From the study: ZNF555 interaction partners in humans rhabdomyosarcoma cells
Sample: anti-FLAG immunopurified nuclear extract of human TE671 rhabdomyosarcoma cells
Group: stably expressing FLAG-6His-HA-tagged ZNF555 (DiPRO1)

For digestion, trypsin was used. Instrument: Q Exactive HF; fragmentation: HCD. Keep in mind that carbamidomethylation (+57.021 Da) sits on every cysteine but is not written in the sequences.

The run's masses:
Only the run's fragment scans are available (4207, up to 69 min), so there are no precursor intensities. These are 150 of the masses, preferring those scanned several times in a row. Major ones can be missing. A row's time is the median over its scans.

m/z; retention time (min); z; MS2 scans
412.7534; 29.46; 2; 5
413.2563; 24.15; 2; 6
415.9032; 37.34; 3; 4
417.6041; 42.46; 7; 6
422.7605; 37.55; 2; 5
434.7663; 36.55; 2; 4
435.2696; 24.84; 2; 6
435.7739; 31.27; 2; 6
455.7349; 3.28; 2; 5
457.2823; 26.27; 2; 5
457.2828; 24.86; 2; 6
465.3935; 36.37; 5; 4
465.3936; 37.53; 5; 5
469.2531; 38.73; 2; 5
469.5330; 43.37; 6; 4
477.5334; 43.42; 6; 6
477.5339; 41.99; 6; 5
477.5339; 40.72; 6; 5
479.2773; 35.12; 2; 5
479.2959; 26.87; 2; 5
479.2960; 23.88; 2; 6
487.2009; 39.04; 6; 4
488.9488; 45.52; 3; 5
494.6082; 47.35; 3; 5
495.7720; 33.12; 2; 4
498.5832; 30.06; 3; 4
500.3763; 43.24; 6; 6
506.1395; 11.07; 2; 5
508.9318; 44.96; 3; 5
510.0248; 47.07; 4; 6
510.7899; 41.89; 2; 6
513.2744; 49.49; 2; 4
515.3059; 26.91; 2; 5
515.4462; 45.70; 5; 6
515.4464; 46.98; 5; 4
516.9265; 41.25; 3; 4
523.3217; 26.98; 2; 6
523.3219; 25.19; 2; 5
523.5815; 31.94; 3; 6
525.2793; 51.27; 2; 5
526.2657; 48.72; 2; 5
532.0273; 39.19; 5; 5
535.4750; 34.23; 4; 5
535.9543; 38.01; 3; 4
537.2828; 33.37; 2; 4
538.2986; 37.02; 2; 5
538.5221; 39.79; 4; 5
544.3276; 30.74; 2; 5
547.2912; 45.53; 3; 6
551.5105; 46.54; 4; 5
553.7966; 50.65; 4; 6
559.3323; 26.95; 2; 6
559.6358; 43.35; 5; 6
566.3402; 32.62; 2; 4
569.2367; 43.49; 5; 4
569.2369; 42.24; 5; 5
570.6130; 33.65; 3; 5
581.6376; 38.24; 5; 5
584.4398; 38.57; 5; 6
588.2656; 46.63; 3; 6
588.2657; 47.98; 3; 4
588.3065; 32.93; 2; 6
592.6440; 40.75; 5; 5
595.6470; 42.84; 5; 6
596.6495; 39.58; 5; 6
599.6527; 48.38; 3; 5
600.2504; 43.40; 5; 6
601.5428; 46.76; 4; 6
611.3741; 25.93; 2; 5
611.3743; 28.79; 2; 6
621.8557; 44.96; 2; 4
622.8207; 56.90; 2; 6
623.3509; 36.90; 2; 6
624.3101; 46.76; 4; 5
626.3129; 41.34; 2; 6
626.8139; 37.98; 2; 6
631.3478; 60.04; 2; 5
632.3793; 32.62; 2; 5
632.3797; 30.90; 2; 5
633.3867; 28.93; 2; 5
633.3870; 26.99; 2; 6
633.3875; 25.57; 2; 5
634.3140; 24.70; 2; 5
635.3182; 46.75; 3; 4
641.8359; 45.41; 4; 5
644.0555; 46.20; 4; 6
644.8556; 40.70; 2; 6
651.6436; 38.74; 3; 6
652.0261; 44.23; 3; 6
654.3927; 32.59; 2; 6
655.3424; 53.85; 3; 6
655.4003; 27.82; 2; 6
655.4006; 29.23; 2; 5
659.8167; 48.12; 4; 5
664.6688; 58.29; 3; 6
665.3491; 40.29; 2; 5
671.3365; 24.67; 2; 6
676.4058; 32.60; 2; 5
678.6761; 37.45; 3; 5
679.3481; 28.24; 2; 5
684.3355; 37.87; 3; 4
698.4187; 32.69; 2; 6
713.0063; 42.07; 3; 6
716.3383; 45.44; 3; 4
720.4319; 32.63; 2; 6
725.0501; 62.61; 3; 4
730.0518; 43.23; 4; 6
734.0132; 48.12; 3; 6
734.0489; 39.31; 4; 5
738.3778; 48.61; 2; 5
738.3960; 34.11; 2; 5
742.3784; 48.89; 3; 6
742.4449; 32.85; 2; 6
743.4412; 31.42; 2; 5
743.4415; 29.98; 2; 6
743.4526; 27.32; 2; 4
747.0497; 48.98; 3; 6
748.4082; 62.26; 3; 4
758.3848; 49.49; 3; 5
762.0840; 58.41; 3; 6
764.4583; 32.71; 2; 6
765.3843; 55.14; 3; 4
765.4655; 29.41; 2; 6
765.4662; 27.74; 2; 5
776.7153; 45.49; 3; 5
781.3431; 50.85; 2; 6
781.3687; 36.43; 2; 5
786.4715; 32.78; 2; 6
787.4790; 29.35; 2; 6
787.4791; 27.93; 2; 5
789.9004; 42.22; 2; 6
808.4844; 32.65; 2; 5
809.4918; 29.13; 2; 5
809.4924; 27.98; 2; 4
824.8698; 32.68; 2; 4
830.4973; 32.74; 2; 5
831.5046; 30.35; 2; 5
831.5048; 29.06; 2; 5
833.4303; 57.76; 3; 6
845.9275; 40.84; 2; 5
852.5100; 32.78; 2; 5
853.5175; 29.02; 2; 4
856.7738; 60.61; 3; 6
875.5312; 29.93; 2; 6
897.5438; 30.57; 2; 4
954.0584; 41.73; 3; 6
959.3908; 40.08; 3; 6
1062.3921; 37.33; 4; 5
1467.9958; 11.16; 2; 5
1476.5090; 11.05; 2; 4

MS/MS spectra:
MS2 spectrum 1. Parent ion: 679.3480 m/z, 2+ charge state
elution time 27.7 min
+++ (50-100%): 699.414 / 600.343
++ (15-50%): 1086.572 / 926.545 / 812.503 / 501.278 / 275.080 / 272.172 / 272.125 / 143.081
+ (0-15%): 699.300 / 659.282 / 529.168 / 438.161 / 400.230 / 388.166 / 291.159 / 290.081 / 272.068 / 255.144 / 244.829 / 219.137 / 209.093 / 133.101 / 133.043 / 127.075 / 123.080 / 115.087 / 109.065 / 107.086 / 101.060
Possible sequences:
1) AAECNIVVTQPR [firm]
Peak labels:
a2+: 115.087
Imm-C(cam): 133.043
b2+: 143.081
y2-NH3+: 255.144
int(EC-H2O): 272.068
b3+: 272.125
y2+: 272.172
int(CN): 275.080
int(EC): 290.081
int(CNI): 388.166
y3+: 400.230
y4+: 501.278
b5-NH3+: 529.168
y5+: 600.343
b6+: 659.282
y6+: 699.414
y7+: 812.503
y8+: 926.545
y9+: 1086.572

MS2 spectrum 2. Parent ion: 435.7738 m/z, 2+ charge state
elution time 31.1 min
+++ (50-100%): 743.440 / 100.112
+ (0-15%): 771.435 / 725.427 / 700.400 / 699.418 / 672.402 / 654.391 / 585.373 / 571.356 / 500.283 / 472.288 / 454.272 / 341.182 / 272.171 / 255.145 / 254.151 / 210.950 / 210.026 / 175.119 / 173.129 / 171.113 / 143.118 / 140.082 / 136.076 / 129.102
Possible sequences:
1) TVVPKAQK [tentative]
2) ARGSLIPR as its M+1 isotope [speculative]
Peak labels for the leading candidate:
y1-H2O+: 129.102
a2+: 173.129
y5+: 571.356

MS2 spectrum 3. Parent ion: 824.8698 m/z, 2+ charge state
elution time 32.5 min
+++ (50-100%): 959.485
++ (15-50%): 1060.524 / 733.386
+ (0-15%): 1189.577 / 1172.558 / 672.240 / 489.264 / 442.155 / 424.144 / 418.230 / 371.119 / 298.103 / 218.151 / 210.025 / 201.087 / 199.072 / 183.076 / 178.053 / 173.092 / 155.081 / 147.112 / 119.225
Possible sequences:
1) EADGSETPEPFAAEAK [firm]
Peak labels:
y1+: 147.112
a2+: 173.092
b2-H2O+: 183.076
b2+: 201.087
y2+: 218.151
b3-H2O+: 298.103
y4+: 418.230
b5-H2O+: 442.155
y5+: 489.264
b7-H2O+: 672.240
y7+: 733.386
y9+: 959.485
y10+: 1060.524
y11-NH3+: 1172.558
y11+: 1189.577

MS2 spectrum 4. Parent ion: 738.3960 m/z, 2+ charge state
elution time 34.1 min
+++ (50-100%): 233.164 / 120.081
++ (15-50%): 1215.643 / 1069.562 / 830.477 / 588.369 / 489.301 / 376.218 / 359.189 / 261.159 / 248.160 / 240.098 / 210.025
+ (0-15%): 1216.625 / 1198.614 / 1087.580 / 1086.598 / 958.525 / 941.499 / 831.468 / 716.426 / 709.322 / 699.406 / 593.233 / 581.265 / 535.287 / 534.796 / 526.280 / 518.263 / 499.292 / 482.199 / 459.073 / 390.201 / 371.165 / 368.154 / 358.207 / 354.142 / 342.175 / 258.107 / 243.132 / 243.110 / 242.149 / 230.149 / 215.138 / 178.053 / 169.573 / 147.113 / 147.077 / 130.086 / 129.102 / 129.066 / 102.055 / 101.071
Possible sequences:
1) FLEQQNQVLQTK [firm]
Peak labels:
Imm-Q: 101.071
Imm-E: 102.055
Imm-F: 120.081
y1-H2O+: 129.102
y1-NH3+: 130.086
y1+: 147.113
int(LE-CO): 215.138
y2-H2O+: 230.149
a2+: 233.164
int(EQ-H2O): 240.098
int(LQ): 242.149
int(QN): 243.110
int(LE): 243.132
y2+: 248.160
int(EQ): 258.107
b2+: 261.159
int(NQV): 342.175
y3-H2O+: 358.207
y3-NH3+: 359.189
int(QQN): 371.165
y3+: 376.218
b3+: 390.201
y4+: 489.301
b4+: 518.263
y9-H2O++: 534.796
y9-NH3++: 535.287
y5+: 588.369
y6-NH3+: 699.406
y6+: 716.426
y7+: 830.477
y8-NH3+: 941.499
y8+: 958.525
y9-NH3+: 1069.562
y9+: 1086.598
y10-NH3+: 1198.614
y10+: 1215.643

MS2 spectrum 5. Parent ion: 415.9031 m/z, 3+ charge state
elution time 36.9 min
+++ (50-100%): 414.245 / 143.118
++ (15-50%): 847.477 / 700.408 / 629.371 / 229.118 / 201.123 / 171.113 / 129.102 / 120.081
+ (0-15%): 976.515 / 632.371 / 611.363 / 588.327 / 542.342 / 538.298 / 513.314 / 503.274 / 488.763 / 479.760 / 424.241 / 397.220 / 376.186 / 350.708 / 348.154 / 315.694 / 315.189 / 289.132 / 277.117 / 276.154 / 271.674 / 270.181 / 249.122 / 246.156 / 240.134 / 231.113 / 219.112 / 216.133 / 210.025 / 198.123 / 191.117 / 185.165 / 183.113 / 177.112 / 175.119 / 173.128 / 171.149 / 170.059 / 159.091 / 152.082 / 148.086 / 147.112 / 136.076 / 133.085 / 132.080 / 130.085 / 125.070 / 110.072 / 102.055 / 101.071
Possible sequences:
1) GIVEFASKPAAR [firm]
Peak labels:
Imm-E: 102.055
Imm-F: 120.081
a2+: 143.118
b2+: 171.113
y1+: 175.119
int(FA-CO): 191.117
int(SK-H2O): 198.123
int(VE-CO): 201.123
int(SK): 216.133
int(FA): 219.112
int(VE): 229.118
int(PAA): 240.134
y2+: 246.156
int(EF-CO): 249.122
b3+: 270.181
y5++: 271.674
int(EF): 277.117
y6++: 315.189
int(EFA): 348.154
y7++: 350.708
int(VEF): 376.186
y4-NH3+: 397.220
y4+: 414.245
y8++: 424.241
y9-H2O++: 479.760
y9++: 488.763
y10++: 538.298
y5+: 542.342
y6-H2O+: 611.363
y6+: 629.371
y7+: 700.408
y8+: 847.477
y9+: 976.515

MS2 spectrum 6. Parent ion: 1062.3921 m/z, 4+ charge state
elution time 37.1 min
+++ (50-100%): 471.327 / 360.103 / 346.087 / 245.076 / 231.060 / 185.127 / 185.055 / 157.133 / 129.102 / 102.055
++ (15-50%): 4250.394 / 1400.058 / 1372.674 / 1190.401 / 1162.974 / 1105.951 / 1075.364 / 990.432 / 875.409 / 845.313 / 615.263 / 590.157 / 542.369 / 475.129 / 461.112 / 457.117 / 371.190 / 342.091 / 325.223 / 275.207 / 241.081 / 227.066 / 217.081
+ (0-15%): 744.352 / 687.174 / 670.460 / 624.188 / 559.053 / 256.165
Possible sequences:
1) LAADEDDDDDDEEDDDEDDDDDDFDDEEAEEKAPVKK [good]
Peak labels:
Imm-E: 102.055
y1-H2O+: 129.102
a2+: 157.133
b2+: 185.127
b3+: 256.165
y2+: 275.207
int(PVK): 325.223
int(DED-H2O): 342.091
int(DDD): 346.087
int(DED): 360.103
b4+: 371.190
int(DDDD): 461.112
y4+: 471.327
int(DEDD): 475.129
y5+: 542.369
b6+: 615.263
y6+: 670.460
y13++: 744.352
b8+: 845.313
y15++: 875.409
y17++: 990.432
b10+: 1075.364
y20++: 1162.974
b11+: 1190.401
y12+: 1372.674
y24++: 1400.058

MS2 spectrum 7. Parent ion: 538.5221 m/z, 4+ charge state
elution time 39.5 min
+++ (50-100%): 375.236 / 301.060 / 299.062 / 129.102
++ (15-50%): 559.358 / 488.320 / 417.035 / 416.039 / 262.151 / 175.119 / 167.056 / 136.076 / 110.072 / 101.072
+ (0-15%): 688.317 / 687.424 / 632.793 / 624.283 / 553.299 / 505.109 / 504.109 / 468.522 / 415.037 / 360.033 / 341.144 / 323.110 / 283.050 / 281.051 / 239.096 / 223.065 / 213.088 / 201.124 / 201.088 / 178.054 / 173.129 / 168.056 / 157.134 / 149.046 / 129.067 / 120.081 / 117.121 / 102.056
Possible sequences:
1) EAEKLESEHPDQAQAILSR [good]
Peak labels:
Imm-Q: 101.072
a1+: 102.056
Imm-H: 110.072
y1+: 175.119
b2+: 201.088
y2+: 262.151
int(PDQ): 341.144
y3+: 375.236
y4+: 488.320
b5-H2O+: 553.299
y5+: 559.358
b11-H2O++: 624.283
b12-H2O++: 688.317

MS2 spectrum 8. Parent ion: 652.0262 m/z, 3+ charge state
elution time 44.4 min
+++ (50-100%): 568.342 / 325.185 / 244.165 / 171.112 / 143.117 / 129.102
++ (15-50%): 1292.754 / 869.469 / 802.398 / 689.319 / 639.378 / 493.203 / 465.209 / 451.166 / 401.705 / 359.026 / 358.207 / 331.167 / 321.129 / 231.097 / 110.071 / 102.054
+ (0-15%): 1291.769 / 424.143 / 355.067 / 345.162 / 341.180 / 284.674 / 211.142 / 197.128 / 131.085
Possible sequences:
1) VAPEEHPVLLTEAPLNPK [good]
Peak labels:
Imm-E: 102.054
Imm-H: 110.071
y1-H2O+: 129.102
a2+: 143.117
b2+: 171.112
int(PV): 197.128
int(PL): 211.142
int(TE): 231.097
y2+: 244.165
y5++: 284.674
int(PLN): 325.185
y3-NH3+: 341.180
y3+: 358.207
int(PEEH): 493.203
y5+: 568.342
y6+: 639.378
int(PEEHPV): 689.319
y8+: 869.469
y12+: 1291.769

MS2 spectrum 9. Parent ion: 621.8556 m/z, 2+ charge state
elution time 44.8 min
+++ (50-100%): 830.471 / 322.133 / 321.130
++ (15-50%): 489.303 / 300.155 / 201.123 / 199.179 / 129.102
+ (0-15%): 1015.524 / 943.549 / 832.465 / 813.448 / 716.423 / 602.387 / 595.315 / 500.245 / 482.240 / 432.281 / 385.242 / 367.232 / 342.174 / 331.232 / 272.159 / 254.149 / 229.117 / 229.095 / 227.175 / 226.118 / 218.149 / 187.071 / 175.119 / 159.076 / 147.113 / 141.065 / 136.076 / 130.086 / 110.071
Possible sequences:
1) ADLINNLGTIAK [firm]
Peak labels:
y1-H2O+: 129.102
y1-NH3+: 130.086
y1+: 147.113
a2+: 159.076
b2+: 187.071
int(LI-CO): 199.179
y2-NH3+: 201.123
y2+: 218.149
int(LI): 227.175
int(DL): 229.117
a3+: 272.159
b3+: 300.155
y3+: 331.232
int(INN): 342.174
int(LGTI): 385.242
y4+: 432.281
y5+: 489.303
y6+: 602.387
y7+: 716.423
y8-NH3+: 813.448
y8+: 830.471
y9+: 943.549

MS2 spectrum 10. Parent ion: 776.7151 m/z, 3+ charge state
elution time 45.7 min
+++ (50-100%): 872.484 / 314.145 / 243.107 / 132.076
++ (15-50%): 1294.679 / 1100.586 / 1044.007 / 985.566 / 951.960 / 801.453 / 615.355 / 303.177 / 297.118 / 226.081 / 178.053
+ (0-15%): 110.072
Possible sequences:
1) NQALNTDNYGHDLASVQALQR [good]
Peak labels:
Imm-H: 110.072
b2-NH3+: 226.081
b2+: 243.107
b3-NH3+: 297.118
y2+: 303.177
b3+: 314.145
y5+: 615.355
y7+: 801.453
y8+: 872.484
y9+: 985.566
y10+: 1100.586
y12+: 1294.679

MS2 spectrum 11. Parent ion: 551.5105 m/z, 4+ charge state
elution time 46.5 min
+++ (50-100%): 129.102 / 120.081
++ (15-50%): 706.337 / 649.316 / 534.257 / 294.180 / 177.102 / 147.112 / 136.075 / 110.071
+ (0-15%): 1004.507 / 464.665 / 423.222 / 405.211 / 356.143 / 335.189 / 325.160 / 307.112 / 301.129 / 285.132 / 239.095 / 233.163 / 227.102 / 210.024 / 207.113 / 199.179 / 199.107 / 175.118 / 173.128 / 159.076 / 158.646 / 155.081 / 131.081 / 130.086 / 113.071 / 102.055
Possible sequences:
1) ASFNHFDKDHGGALGPEEFK [good]
Peak labels:
Imm-E: 102.055
Imm-H: 110.071
Imm-F: 120.081
y1-H2O+: 129.102
y1-NH3+: 130.086
a2+: 131.081
y1+: 147.112
int(GP): 155.081
b2+: 159.076
int(PE-CO): 199.107
int(PE): 227.102
int(HF): 285.132
y2+: 294.180
y5++: 325.160
int(PEE): 356.143
y3-H2O+: 405.211
y3+: 423.222
y4-H2O+: 534.257
y5+: 649.316
y6+: 706.337
y10+: 1004.507

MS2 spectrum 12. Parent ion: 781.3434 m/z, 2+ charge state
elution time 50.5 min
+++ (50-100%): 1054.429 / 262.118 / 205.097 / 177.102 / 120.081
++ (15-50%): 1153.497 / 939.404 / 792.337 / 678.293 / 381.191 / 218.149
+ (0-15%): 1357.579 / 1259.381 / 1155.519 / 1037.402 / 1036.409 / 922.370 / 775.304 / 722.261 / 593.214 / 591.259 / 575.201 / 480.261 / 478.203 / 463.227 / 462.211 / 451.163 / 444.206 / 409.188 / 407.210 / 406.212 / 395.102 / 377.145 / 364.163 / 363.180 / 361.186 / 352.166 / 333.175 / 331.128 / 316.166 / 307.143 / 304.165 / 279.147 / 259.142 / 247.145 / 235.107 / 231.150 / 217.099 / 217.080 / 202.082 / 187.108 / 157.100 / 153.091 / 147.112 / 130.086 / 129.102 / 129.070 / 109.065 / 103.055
Possible sequences:
1) GFGFVDFNSEEDAK [firm]
Peak labels:
Imm-F: 120.081
y1-H2O+: 129.102
y1-NH3+: 130.086
y1+: 147.112
a2+: 177.102
int(NS): 202.082
b2+: 205.097
int(SE): 217.080
y2+: 218.149
int(FV): 247.145
b3+: 262.118
int(GFV): 304.165
y3+: 333.175
int(FGF): 352.166
int(DFN): 377.145
a4+: 381.191
b4+: 409.188
y4-H2O+: 444.206
y5+: 591.259
y6+: 678.293
y7-NH3+: 775.304
y7+: 792.337
y8-NH3+: 922.370
y8+: 939.404
y9-H2O+: 1036.409
y9-NH3+: 1037.402
y9+: 1054.429
y10+: 1153.497
y12+: 1357.579

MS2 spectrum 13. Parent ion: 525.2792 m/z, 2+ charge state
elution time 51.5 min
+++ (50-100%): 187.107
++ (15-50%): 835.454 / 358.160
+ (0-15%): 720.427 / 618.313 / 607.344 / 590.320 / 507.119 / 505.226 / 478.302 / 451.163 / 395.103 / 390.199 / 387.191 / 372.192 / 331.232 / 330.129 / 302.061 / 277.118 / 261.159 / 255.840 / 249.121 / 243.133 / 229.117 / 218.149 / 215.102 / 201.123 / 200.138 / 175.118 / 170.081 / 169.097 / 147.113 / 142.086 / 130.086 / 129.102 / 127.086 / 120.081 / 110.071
Possible sequences:
1) DVDLEFLAK [firm]
Peak labels:
Imm-F: 120.081
y1-H2O+: 129.102
y1-NH3+: 130.086
y1+: 147.113
a2+: 187.107
y2-H2O+: 200.138
y2-NH3+: 201.123
b2+: 215.102
y2+: 218.149
int(DL): 229.117
int(LE): 243.133
int(EF-CO): 249.121
int(FL): 261.159
int(EF): 277.118
b3+: 330.129
y3+: 331.232
int(DLE): 358.160
int(LEF-H2O): 372.192
int(LEF): 390.199
y4+: 478.302
int(DLEF): 505.226
y5-NH3+: 590.320
y5+: 607.344
y6+: 720.427
y7+: 835.454

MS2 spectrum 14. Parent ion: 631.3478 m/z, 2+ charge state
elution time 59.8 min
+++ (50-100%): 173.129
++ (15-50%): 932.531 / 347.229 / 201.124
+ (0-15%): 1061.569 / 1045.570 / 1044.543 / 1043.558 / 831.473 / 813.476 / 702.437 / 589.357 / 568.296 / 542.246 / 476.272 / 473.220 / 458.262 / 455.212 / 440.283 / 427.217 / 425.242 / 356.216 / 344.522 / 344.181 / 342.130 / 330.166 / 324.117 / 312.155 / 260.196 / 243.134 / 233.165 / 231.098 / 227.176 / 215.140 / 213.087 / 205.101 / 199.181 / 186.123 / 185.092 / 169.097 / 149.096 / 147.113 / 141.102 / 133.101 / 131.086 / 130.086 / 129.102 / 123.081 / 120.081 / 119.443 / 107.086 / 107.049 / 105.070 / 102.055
Possible sequences:
1) SLETEILESLK [firm]
Peak labels:
Imm-E: 102.055
y1-H2O+: 129.102
y1-NH3+: 130.086
y1+: 147.113
a2+: 173.129
int(IL-CO): 199.181
b2+: 201.124
int(ET-H2O): 213.087
int(LE-CO): 215.140
int(IL): 227.176
int(ET): 231.098
int(LE): 243.134
y2+: 260.196
b3-H2O+: 312.155
b3+: 330.166
int(LET): 344.181
y3+: 347.229
int(EIL): 356.216
y4-H2O+: 458.262
int(LETE): 473.220
y4+: 476.272
b5-H2O+: 542.246
y5+: 589.357
y6+: 702.437
y7-H2O+: 813.476
y7+: 831.473
y8+: 932.531
y9-H2O+: 1043.558
y9-NH3+: 1044.543
y9+: 1061.569

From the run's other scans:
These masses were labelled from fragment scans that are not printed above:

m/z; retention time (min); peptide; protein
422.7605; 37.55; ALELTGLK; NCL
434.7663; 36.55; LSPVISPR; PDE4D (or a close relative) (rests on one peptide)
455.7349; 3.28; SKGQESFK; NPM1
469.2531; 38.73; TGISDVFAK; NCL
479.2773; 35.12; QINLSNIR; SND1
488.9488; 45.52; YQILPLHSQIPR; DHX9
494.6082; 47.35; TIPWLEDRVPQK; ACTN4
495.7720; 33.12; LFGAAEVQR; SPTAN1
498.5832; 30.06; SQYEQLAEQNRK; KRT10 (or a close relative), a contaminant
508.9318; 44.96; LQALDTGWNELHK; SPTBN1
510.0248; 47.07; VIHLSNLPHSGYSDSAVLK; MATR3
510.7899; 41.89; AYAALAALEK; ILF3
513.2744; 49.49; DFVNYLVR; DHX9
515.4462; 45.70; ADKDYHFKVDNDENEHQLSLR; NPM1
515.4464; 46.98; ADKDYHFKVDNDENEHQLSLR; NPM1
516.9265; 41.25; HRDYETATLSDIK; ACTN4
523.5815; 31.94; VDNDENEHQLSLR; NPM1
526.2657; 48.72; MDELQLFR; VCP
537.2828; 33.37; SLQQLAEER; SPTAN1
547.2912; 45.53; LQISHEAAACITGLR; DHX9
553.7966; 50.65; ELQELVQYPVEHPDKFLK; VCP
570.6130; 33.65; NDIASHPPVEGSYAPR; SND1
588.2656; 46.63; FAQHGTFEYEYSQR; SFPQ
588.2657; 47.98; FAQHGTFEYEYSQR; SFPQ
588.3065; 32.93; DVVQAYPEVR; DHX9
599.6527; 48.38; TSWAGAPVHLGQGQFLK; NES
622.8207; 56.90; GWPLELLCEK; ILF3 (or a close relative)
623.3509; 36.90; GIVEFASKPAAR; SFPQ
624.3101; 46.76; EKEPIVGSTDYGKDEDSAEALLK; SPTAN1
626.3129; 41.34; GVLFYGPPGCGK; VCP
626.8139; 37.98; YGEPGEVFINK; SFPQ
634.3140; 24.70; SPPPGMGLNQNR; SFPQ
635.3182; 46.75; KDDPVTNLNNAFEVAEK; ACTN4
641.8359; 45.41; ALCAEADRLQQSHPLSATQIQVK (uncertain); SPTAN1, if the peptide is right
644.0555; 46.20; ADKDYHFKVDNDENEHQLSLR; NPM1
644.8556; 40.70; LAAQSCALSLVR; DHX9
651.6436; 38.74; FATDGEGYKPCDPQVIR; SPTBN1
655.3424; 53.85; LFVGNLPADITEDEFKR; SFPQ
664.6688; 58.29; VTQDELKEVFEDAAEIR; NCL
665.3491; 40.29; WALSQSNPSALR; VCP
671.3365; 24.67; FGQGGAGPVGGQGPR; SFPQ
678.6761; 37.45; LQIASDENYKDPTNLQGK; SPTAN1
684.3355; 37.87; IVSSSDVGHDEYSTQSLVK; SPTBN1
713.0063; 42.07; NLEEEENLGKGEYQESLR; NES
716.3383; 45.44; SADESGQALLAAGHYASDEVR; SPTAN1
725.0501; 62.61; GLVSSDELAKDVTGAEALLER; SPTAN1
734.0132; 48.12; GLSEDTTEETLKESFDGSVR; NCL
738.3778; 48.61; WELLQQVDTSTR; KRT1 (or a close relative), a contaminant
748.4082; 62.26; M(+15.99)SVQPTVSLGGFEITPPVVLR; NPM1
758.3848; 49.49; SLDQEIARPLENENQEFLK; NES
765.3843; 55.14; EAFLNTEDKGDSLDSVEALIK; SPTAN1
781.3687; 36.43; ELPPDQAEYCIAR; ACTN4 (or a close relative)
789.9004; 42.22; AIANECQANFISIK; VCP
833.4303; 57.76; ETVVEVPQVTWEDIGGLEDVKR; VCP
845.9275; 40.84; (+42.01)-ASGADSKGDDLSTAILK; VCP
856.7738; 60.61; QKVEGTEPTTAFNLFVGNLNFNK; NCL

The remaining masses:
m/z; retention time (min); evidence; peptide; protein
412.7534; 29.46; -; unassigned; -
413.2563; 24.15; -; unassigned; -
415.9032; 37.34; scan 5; GIVEFASKPAAR; SFPQ
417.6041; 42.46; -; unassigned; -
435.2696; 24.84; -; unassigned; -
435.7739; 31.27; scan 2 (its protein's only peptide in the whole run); TVVPKAQK (uncertain); EPB41, if the peptide is right (rests on one peptide)
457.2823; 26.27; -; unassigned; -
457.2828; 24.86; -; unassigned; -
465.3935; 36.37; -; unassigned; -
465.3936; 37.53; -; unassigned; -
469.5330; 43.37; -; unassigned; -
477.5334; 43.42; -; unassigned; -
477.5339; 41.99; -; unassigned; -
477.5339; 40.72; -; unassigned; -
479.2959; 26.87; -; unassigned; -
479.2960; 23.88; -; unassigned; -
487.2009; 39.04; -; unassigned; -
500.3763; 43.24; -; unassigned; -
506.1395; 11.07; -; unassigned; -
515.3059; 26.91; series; probably an ethoxylated polymer, one of a series 44.026 Da apart in neutral mass; -
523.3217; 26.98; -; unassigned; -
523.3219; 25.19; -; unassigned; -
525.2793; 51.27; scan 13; DVDLEFLAK; VCP
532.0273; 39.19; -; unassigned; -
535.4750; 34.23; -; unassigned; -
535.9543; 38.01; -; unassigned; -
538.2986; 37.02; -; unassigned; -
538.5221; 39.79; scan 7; EAEKLESEHPDQAQAILSR; SPTBN1
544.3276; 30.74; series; probably an ethoxylated polymer, one of a series 44.026 Da apart in neutral mass; -
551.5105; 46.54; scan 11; ASFNHFDKDHGGALGPEEFK; ACTN4
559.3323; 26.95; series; probably an ethoxylated polymer, one of a series 44.026 Da apart in neutral mass; -
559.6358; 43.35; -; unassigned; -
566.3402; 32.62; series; probably an ethoxylated polymer, one of a series 44.026 Da apart in neutral mass; -
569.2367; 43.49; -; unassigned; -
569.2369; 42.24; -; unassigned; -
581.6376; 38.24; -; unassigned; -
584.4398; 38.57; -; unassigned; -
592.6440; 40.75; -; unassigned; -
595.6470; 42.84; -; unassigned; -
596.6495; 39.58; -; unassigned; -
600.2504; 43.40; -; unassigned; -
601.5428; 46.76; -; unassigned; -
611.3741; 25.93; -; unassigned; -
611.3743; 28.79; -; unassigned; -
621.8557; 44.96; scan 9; ADLINNLGTIAK; HSP90AA1 (or a close relative)
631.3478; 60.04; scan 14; SLETEILESLK; NES
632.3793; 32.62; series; probably an ethoxylated polymer, one of a series 44.026 Da apart in neutral mass; -
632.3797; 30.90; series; probably an ethoxylated polymer, one of a series 44.026 Da apart in neutral mass; -
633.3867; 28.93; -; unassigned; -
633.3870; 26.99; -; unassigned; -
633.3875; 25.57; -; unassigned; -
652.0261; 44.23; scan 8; VAPEEHPVLLTEAPLNPK; ACTG1 (or a close relative)
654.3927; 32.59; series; probably an ethoxylated polymer, one of a series 44.026 Da apart in neutral mass; -
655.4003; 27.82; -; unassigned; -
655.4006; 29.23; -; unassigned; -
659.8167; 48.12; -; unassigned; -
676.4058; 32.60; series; probably an ethoxylated polymer, one of a series 44.026 Da apart in neutral mass; -
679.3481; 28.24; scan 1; AAECNIVVTQPR; DHX9
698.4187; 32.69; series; probably an ethoxylated polymer, one of a series 44.026 Da apart in neutral mass; -
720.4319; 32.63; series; probably an ethoxylated polymer, one of a series 44.026 Da apart in neutral mass; -
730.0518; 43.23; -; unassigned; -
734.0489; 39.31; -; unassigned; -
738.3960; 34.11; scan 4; FLEQQNQVLQTK; KRT1 (or a close relative), a contaminant
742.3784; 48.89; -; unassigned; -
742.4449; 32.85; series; probably an ethoxylated polymer, one of a series 44.026 Da apart in neutral mass; -
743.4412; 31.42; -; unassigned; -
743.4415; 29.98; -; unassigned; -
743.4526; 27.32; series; probably an ethoxylated polymer, one of a series 44.026 Da apart in neutral mass; -
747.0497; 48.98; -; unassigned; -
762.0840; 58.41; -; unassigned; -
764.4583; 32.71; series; probably an ethoxylated polymer, one of a series 44.026 Da apart in neutral mass; -
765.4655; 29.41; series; probably an ethoxylated polymer, one of a series 44.026 Da apart in neutral mass; -
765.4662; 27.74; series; probably an ethoxylated polymer, one of a series 44.026 Da apart in neutral mass; -
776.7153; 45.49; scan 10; NQALNTDNYGHDLASVQALQR; SPTAN1
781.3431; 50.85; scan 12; GFGFVDFNSEEDAK; NCL
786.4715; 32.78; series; probably an ethoxylated polymer, one of a series 44.026 Da apart in neutral mass; -
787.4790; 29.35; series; probably an ethoxylated polymer, one of a series 44.026 Da apart in neutral mass; -
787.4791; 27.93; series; probably an ethoxylated polymer, one of a series 44.026 Da apart in neutral mass; -
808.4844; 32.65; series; probably an ethoxylated polymer, one of a series 44.026 Da apart in neutral mass; -
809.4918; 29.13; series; probably an ethoxylated polymer, one of a series 44.026 Da apart in neutral mass; -
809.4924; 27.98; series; probably an ethoxylated polymer, one of a series 44.026 Da apart in neutral mass; -
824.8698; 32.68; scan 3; EADGSETPEPFAAEAK; SND1
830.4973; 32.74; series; probably an ethoxylated polymer, one of a series 44.026 Da apart in neutral mass; -
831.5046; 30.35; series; probably an ethoxylated polymer, one of a series 44.026 Da apart in neutral mass; -
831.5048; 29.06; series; probably an ethoxylated polymer, one of a series 44.026 Da apart in neutral mass; -
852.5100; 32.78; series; probably an ethoxylated polymer, one of a series 44.026 Da apart in neutral mass; -
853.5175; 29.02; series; probably an ethoxylated polymer, one of a series 44.026 Da apart in neutral mass; -
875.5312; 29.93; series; probably an ethoxylated polymer, one of a series 44.026 Da apart in neutral mass; -
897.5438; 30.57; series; probably an ethoxylated polymer, one of a series 44.026 Da apart in neutral mass; -
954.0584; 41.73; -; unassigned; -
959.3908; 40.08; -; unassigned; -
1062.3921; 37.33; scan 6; LAADEDDDDDDEEDDDEDDDDDDFDDEEAEEKAPVKK; NPM1
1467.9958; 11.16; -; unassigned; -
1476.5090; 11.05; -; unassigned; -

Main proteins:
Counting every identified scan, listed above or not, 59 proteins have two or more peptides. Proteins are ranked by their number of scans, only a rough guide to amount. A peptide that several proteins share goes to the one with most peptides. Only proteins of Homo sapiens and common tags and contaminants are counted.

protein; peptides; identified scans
Spectrin alpha chain, non-erythrocytic 1 (SPTAN1, Q13813); 65; 141
Spectrin beta chain, non-erythrocytic 1 (SPTBN1, Q01082); 49; 114
Splicing factor, proline- and glutamine-rich (SFPQ, P23246); 24; 102
Nucleolin (NCL, P19338); 27; 93
Transitional endoplasmic reticulum ATPase (VCP, P55072); 28; 89
ATP-dependent RNA helicase A (DHX9, Q08211); 26; 82
Staphylococcal nuclease domain-containing protein 1 (SND1, Q7KZF4); 31; 70
Alpha-actinin-4 (ACTN4, O43707); 28; 68
Nestin (NES, P48681); 29; 60
Nucleophosmin (NPM1, P06748); 11; 55
Interleukin enhancer-binding factor 3 (ILF3, Q12906); 15; 50
Keratin, type II cytoskeletal 1 (KRT1, P04264), a common contaminant; 14; 32
Matrin-3 (MATR3, P43243); 15; 31
Keratin, type I cytoskeletal 10 (KRT10, P13645), a common contaminant; 12; 29
Trypsin (P00761, Sus scrofa), a common contaminant; 3; 24
Transcription intermediary factor 1-beta (TRIM28, Q13263); 10; 23
Eukaryotic translation initiation factor 5B (EIF5B, O60841); 14; 22
Splicing factor 3B subunit 3 (SF3B3, Q15393); 9; 21
Eukaryotic translation initiation factor 3 subunit B (EIF3B, P55884); 8; 17
Nucleoprotein TPR (TPR, P12270); 13; 15
Keratin, type I cytoskeletal 9 (KRT9, P35527), a common contaminant; 11; 15
Cell cycle and apoptosis regulator protein 2 (CCAR2, Q8N163); 11; 15
Drebrin (DBN1, Q16643); 9; 15
Heterogeneous nuclear ribonucleoprotein U (HNRNPU, Q00839); 8; 15
Poly [ADP-ribose] polymerase 1 (PARP1, P09874); 8; 11
Heterogeneous nuclear ribonucleoprotein M (HNRNPM, P52272); 8; 11
Structural maintenance of chromosomes protein 3 (SMC3, Q9UQE7); 10; 10
Eukaryotic translation initiation factor 3 subunit C (EIF3C, Q99613) (or a close relative); 9; 10
Structural maintenance of chromosomes protein 1A (SMC1A, Q14683); 9; 10
Heterogeneous nuclear ribonucleoprotein R (HNRNPR, O43390); 5; 9
Heat shock protein HSP 90-alpha (HSP90AA1, P07900); 5; 9
Serrate RNA effector molecule homolog (SRRT, Q9BXP5); 6; 8
Keratin, type II cytoskeletal 2 epidermal (KRT2, P35908), a common contaminant; 5; 7
Myosin-10 (MYH10, P35580); 6; 6
Actin, cytoplasmic 2 (ACTG1, P63261) (or a close relative); 5; 6
Nucleolar and coiled-body phosphoprotein 1 (NOLC1, Q14978); 5; 6
17S U2 SnRNP complex component HTATSF1 (HTATSF1, O43719); 5; 6
Filamin-A (FLNA, P21333); 5; 5
Ribosome-binding protein 1 (RRBP1, Q9P2E9); 5; 5
Caprin-1 (CAPRIN1, Q14444); 4; 5
Heterogeneous nuclear ribonucleoprotein L (HNRNPL, P14866); 4; 5
DNA replication licensing factor MCM3 (MCM3, P25205); 4; 4
Vigilin (HDLBP, Q00341); 4; 4
SWI/SNF complex subunit SMARCC1 (SMARCC1, Q92922); 3; 4
Cell division cycle and apoptosis regulator protein 1 (CCAR1, Q8IX12); 3; 4
Eukaryotic translation initiation factor 3 subunit A (EIF3A, Q14152); 3; 3
Splicing factor 3B subunit 1 (SF3B1, O75533); 3; 3
E3 ubiquitin-protein ligase UHRF1 (UHRF1, Q96T88); 3; 3
DNA replication licensing factor MCM6 (MCM6, Q14566); 3; 3
DNA replication licensing factor MCM2 (MCM2, P49736); 2; 2
Heterogeneous nuclear ribonucleoproteins C1/C2 (HNRNPC, P07910); 2; 2
Keratin, type II cytoskeletal 5 (KRT5, P13647), a common contaminant; 2; 2
Endoplasmin (HSP90B1, P14625); 2; 2
Splicing factor 3A subunit 1 (SF3A1, Q15459); 2; 2
26S proteasome non-ATPase regulatory subunit 2 (PSMD2, Q13200); 2; 2
Elongation factor 2 (EEF2, P13639); 2; 2
DNA ligase 3 (LIG3, P49916); 2; 2
DNA replication licensing factor MCM5 (MCM5, P33992); 2; 2
Delta-1-pyrroline-5-carboxylate synthase (ALDH18A1, P54886); 2; 2